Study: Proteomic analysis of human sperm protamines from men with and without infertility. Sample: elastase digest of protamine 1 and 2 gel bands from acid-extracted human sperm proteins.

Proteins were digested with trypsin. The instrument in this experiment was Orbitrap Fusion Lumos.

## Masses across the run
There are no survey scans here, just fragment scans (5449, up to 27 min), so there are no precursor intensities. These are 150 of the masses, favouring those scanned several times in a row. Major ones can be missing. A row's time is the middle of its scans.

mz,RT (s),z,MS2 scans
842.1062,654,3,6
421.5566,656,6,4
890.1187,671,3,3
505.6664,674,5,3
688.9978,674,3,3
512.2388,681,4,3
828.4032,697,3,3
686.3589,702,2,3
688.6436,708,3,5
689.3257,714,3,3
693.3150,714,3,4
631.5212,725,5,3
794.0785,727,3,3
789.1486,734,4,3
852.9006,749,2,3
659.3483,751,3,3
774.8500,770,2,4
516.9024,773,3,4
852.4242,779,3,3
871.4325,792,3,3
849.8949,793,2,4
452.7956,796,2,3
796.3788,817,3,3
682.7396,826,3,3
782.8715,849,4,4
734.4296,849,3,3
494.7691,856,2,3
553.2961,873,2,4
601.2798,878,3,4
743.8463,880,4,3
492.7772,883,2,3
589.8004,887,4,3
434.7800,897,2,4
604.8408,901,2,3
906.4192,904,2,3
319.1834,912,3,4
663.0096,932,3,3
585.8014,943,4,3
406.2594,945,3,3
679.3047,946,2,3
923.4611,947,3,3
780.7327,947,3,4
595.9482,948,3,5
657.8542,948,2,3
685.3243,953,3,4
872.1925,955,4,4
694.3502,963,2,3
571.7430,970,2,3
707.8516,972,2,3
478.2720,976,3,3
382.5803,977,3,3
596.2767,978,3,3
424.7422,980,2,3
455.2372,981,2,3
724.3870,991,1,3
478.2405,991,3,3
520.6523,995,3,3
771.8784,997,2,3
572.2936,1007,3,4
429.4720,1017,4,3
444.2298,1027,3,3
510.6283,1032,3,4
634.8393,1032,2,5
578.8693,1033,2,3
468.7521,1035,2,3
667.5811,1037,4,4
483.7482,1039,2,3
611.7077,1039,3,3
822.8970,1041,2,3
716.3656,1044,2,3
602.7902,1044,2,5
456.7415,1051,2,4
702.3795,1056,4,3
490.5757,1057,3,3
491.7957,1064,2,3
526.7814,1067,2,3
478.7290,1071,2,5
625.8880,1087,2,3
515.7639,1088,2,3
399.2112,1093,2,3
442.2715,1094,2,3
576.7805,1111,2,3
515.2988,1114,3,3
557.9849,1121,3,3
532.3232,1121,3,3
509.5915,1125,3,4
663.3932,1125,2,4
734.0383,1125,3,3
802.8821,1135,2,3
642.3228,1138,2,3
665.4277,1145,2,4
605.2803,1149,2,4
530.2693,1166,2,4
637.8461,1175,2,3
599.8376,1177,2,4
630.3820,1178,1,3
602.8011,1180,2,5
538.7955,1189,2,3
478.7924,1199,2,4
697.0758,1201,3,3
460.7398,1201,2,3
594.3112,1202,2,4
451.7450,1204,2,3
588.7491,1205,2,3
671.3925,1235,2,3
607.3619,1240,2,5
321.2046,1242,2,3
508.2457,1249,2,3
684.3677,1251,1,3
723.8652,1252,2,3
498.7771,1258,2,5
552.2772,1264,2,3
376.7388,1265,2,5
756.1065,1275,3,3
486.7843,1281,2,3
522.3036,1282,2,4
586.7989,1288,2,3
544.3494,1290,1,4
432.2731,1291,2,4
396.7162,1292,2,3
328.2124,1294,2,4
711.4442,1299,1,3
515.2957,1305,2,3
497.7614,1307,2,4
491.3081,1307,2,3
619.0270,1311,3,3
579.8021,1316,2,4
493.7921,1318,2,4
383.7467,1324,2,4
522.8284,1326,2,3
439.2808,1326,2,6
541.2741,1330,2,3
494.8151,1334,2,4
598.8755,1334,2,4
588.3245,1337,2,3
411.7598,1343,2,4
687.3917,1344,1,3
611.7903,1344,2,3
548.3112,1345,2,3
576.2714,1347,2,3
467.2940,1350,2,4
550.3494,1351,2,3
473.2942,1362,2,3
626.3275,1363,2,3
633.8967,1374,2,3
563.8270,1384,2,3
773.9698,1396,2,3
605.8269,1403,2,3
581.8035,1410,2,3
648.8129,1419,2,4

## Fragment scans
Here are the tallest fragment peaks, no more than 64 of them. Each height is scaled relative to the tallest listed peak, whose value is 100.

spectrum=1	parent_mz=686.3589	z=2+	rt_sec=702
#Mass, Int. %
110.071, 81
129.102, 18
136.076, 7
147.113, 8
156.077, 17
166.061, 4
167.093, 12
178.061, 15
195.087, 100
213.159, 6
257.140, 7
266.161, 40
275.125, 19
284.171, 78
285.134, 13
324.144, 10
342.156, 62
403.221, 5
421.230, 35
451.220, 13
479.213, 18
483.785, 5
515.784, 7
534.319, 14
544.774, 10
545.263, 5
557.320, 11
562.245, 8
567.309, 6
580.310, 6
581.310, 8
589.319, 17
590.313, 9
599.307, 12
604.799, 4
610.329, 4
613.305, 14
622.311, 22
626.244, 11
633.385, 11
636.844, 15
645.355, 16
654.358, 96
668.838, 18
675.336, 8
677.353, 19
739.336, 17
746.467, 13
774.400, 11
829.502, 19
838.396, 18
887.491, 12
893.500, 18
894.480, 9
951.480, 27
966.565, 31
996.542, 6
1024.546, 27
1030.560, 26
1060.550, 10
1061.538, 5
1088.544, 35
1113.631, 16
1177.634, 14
Ion assignments: 147.11: y1; 284.17: y2; 421.23: y3; 534.32: y4; 633.39: y5; 746.47: y6; 893.50: y7; 1030.56: y8; 515.78: y8 2+; 1177.63: y9; 589.32: y9 2+; 195.09: b2; 342.16: b3; 479.21: b4; 626.24: b5; 739.34: b6; 838.40: b7; 951.48: b8; 1088.54: b9; 544.77: b9 2+; 613.31: b10 2+; 129.10: y1-H2O; 266.16: y2-H2O; 403.22: y3-H2O; 829.50: y7-CH4SO; 966.57: y8-CH4SO; 483.79: y8-CH4SO 2+; 1113.63: y9-CH4SO; 557.32: y9-CH4SO 2+; 324.14: b3-H2O; 675.34: b6-CH4SO; 774.40: b7-CH4SO; 887.49: b8-CH4SO; 1024.55: b9-CH4SO; 167.09: a2; 451.22: a4; 1060.55: a9; 654.36: parent-CH4SO 2+; 677.35: parent-H2O 2+; 213.16: int. IV; 257.14: int. HF-CO; 275.13: int. HH; 285.13: int. HF; 110.07: imm(H)
Interpretation: GHFHM(ox)IVIHHK [secure, 99%]
Protein: Semenogelin-2 (SEMG2, Q02383)

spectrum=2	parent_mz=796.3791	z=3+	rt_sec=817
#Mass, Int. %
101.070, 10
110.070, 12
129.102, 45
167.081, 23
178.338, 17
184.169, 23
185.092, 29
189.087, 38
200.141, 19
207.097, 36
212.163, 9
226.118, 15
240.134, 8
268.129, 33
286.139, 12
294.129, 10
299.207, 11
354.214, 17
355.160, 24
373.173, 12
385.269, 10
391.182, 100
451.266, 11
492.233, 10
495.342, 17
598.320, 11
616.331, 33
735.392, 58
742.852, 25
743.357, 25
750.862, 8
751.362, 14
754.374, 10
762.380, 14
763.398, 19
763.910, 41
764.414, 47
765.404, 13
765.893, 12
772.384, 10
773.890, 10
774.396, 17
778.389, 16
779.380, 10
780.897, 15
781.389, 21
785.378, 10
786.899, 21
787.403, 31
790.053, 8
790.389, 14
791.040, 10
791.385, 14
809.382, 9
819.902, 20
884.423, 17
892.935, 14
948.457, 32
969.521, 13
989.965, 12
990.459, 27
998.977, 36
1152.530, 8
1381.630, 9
Ion assignments: 207.10: y2; 294.13: y3; 391.18: y4; 492.23: y5; 200.14: b2; 299.21: b3; 616.33: b6; 762.38: b14 2+; 819.90: b15 2+; 884.42: b16 2+; 948.46: b17 2+; 998.98: b18 2+; 189.09: y2-H2O; 373.17: y4-H2O; 598.32: b6-H2O; 989.97: b18-H2O 2+; 990.46: b18-NH3 2+; 268.13: int. TPS-H2O; 286.14: int. TPS; 354.21: int. PQK; 355.16: int. EPQ; 451.27: int. PQKP; 101.07: imm(Q)
Interpretation: AKVTSEPQKPNEDVDEQTPSTS [secure, 99%]
Protein: Uncharacterized protein CXorf51A (CXorf51A, A0A1B0GTR3)

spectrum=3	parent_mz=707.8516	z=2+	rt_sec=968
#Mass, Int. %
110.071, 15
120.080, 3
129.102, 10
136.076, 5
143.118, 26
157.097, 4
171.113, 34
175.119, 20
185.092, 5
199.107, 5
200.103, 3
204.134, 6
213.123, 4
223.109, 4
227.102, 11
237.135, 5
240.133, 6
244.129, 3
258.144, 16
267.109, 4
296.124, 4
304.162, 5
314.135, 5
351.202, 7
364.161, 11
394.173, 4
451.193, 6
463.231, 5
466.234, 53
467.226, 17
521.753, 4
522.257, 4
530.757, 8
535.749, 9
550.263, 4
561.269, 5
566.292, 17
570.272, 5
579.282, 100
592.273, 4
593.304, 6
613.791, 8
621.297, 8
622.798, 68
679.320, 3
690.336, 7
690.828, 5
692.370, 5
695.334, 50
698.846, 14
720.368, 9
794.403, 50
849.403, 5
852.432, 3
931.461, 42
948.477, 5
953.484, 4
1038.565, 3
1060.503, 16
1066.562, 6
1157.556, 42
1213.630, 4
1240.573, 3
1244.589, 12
Ion assignments: 175.12: y1; 304.16: y2; 467.23: y3; 566.29: y4; 695.33: y5; 794.40: y6; 931.46: y7; 466.23: y7 2+; 1060.50: y8; 530.76: y8 2+; 1157.56: y9; 579.28: y9 2+; 1244.59: y10; 622.80: y10 2+; 171.11: b2; 258.14: b3; 621.30: b6; 720.37: b7; 849.40: b8; 948.48: b9; 1240.57: b11; 521.75: y8-H2O 2+; 570.27: y9-H2O 2+; 613.79: y10-H2O 2+; 240.13: b3-H2O; 143.12: a2; 593.30: a6; 692.37: a7; 698.85: parent-H2O 2+; 157.10: int. SP-CO; 185.09: int. SP; 199.11: int. PE-CO; 227.10: int. PE; 237.14: int. HV; 267.11: int. EH; 296.12: int. SPE-H2O; 314.14: int. SPE; 364.16: int. PEH; 451.19: int. SPEH; 463.23: int. PEHV; 592.27: int. PEHVE; 110.07: imm(H); 136.08: imm(Y); 522.26: y8-H2O 2+ M+1
Interpretation: GLSPEHVEVYER [secure, 99%]
Protein: Protamine-2 (PRM2, P04554)

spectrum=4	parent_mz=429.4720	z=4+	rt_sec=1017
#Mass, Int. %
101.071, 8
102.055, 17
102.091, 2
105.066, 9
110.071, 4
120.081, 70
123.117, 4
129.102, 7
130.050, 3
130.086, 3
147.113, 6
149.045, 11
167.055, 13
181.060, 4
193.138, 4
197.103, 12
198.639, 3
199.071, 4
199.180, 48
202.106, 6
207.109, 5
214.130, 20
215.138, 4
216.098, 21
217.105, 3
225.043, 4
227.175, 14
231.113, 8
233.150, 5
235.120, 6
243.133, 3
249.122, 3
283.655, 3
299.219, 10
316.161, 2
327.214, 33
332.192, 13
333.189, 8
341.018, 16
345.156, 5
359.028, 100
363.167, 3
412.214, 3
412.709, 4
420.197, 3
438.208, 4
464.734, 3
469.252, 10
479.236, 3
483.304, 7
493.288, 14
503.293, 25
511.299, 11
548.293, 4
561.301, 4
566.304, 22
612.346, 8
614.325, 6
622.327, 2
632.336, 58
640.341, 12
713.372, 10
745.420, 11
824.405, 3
Ion assignments: 147.11: y1; 332.19: y3; 469.25: y4; 566.30: y5; 283.66: y5 2+; 713.37: y6; 464.73: y8 2+; 214.13: b2; 327.21: b3; 511.30: b5; 640.34: b6; 129.10: y1-H2O; 130.09: y1-NH3; 824.41: y7-NH3; 412.71: y7-NH3 2+; 197.10: b2-NH3; 493.29: b5-H2O; 622.33: b6-H2O; 299.22: a3; 483.30: a5; 612.35: a6; 345.16: int. FSQ-H2O; 363.17: int. FSQ; 420.20: int. PHGQ; 101.07: imm(Q); 102.06: imm(E); 110.07: imm(H); 120.08: imm(F)
Interpretation: GRLPSEFSQFPHGQK [secure, 99%]
Protein: Semenogelin-1 (SEMG1, P04279)

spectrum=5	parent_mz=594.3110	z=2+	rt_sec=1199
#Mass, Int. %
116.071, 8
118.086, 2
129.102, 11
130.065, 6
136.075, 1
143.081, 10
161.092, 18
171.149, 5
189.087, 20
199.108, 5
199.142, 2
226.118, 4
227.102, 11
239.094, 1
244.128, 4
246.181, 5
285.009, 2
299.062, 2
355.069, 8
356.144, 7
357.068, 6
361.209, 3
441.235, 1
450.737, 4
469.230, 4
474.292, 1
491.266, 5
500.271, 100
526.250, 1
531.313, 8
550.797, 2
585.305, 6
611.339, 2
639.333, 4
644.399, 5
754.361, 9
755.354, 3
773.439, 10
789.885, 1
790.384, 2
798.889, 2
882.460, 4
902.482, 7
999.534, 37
Ion assignments: 118.09: y1; 246.18: y2; 361.21: y3; 474.29: y4; 531.31: y5; 644.40: y6; 773.44: y7; 902.48: y8; 999.53: y9; 500.27: y9 2+; 550.80: y10 2+; 189.09: b2; 491.27: y9-H2O 2+; 161.09: a2; 585.31: parent-H2O 2+; 199.11: int. TP; 227.10: int. PE; 244.13: int. DK; 356.14: int. PEE; 469.23: int. PEEL; 526.25: int. PEELG; 639.33: int. PEELGL
Interpretation: STPEELGLDKV [secure, 99%]
Protein: Cytochrome c oxidase subunit 5A, mitochondrial (COX5A, P20674)

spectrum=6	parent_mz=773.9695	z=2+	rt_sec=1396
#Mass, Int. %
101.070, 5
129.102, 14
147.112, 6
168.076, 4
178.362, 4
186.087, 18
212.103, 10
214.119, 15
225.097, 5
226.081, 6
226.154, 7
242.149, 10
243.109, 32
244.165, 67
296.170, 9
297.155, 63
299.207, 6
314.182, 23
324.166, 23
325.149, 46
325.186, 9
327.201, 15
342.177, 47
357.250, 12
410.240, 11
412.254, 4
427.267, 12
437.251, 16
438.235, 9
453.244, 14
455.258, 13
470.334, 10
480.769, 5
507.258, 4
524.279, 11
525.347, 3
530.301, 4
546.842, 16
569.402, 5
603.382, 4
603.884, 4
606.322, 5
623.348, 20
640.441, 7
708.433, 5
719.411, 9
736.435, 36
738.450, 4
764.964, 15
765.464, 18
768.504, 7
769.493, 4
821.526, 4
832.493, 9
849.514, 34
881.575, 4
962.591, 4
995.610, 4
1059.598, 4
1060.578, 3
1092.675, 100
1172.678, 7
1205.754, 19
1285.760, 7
Ion assignments: 147.11: y1; 244.17: y2; 357.25: y3; 470.33: y4; 569.40: y5; 640.44: y6; 768.50: y7; 881.58: y8; 1092.68: y10; 546.84: y10 2+; 1205.75: y11; 603.38: y11 2+; 186.09: b2; 243.11: b3; 342.18: b4; 455.26: b5; 129.10: y1-H2O; 226.15: y2-H2O; 168.08: b2-H2O; 225.10: b3-H2O; 226.08: b3-NH3; 324.17: b4-H2O; 325.15: b4-NH3; 437.25: b5-H2O; 438.24: b5-NH3; 1059.60: b11-H2O; 1060.58: b11-NH3; 1172.68: b12-H2O; 1285.76: b13-H2O; 101.07: a1; 314.18: a4; 427.27: a5; 764.96: parent-H2O 2+; 765.46: parent-NH3 2+; 212.10: int. PN; 214.12: int. GGV; 242.15: int. IQ; 325.19: int. LPN; 327.20: int. GGVL; 412.25: int. IQAV; 453.24: int. PNIQ; 524.28: int. PNIQA; 623.35: int. PNIQAV; 603.88: y11 2+ M+1
Interpretation: QGGVLPNIQAVLLPK [secure, 99%]
Protein: Histone H2A type 1-A (H2AC1, Q96QV6) (or a close relative)

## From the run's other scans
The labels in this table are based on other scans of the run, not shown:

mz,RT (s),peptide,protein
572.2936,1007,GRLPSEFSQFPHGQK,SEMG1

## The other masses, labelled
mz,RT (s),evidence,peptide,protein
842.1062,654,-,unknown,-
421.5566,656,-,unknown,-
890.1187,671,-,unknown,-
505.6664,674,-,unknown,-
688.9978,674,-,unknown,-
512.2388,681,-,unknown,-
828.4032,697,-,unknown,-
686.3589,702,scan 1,GHFHM(ox)IVIHHK,SEMG2
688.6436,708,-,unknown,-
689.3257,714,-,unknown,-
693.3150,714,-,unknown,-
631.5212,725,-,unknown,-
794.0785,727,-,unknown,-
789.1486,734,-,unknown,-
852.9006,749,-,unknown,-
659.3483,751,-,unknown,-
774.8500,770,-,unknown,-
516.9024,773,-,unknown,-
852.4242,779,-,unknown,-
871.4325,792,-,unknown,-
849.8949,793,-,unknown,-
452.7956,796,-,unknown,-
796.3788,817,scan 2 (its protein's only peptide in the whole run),AKVTSEPQKPNEDVDEQTPSTS,CXorf51A (rests on one peptide)
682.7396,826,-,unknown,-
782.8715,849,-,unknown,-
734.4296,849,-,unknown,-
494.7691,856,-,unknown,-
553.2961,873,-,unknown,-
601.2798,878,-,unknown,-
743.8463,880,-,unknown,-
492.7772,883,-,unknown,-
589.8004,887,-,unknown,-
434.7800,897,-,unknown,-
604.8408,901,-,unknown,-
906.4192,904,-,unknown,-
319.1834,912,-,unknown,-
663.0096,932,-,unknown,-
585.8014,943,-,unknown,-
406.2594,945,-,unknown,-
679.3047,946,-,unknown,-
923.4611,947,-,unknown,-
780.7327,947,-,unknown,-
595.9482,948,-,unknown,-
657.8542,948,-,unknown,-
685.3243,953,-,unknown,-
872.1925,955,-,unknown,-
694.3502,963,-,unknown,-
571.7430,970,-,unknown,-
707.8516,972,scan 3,GLSPEHVEVYER,PRM2
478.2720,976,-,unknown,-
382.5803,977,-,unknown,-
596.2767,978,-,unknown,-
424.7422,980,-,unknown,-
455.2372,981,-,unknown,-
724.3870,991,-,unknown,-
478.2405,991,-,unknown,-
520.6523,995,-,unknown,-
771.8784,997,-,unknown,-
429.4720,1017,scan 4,GRLPSEFSQFPHGQK,SEMG1
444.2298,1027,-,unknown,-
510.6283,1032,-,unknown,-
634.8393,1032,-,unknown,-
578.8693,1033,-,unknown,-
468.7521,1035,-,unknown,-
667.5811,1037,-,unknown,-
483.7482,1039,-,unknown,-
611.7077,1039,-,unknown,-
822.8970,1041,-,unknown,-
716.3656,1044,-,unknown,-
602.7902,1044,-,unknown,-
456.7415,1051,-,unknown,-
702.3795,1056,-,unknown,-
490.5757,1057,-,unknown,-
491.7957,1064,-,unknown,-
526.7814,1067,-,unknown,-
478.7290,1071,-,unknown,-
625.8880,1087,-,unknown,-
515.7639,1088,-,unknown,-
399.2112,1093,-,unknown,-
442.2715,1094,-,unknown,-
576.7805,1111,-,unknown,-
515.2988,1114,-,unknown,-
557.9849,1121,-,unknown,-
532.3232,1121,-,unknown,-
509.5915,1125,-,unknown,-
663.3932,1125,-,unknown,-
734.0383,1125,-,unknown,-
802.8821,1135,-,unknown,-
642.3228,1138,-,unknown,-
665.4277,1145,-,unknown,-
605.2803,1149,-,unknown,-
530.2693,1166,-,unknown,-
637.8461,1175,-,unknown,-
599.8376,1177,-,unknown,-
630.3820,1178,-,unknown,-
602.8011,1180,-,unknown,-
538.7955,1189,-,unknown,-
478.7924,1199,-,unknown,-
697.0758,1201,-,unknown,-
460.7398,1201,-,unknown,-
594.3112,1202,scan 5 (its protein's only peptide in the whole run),STPEELGLDKV,COX5A (rests on one peptide)
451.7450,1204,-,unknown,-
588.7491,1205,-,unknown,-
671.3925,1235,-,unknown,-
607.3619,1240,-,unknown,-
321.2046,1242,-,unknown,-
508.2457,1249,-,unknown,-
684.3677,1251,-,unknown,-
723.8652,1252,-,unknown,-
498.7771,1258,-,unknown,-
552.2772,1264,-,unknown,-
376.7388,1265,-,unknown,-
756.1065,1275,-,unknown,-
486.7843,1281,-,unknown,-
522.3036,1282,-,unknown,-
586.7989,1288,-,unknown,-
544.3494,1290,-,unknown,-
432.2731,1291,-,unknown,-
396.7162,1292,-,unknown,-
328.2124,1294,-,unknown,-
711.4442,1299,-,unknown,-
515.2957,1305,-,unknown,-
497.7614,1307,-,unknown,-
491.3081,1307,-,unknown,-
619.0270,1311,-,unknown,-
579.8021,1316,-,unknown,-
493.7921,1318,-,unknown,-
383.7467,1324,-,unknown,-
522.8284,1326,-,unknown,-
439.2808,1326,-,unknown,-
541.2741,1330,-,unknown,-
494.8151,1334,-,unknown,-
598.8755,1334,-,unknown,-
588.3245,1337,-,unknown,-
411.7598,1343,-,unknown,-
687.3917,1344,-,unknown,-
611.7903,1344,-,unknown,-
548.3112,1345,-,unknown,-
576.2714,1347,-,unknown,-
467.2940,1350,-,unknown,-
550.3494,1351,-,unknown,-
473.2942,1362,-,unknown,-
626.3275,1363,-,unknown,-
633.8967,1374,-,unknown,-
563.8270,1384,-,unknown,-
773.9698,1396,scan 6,QGGVLPNIQAVLLPK,H2AC1 (or a close relative)
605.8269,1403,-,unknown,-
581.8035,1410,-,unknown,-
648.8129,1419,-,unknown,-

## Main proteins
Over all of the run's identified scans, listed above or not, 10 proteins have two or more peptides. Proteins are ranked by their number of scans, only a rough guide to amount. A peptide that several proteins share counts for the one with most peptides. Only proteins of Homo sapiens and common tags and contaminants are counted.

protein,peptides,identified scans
"Semenogelin-1 (SEMG1, P04279)",36,72
"Semenogelin-2 (SEMG2, Q02383)",20,37
"Protamine-2 (PRM2, P04554)",4,12
"Histone H4 (H4C1, P62805)",6,9
"Histone H2B type 1-A (H2BC1, Q96A08)",4,8
"Histone H2A type 1-A (H2AC1, Q96QV6) (or a close relative)",4,6
"Keratin, type I cytoskeletal 10 (KRT10, P13645), a common contaminant",3,4
"Cytochrome c (CYCS, P99999)",2,3
"Small ribosomal subunit protein eS25 (RPS25, P62851)",2,2
"Keratin, type II cytoskeletal 1 (KRT1, P04264) (or a close relative), a common contaminant",2,2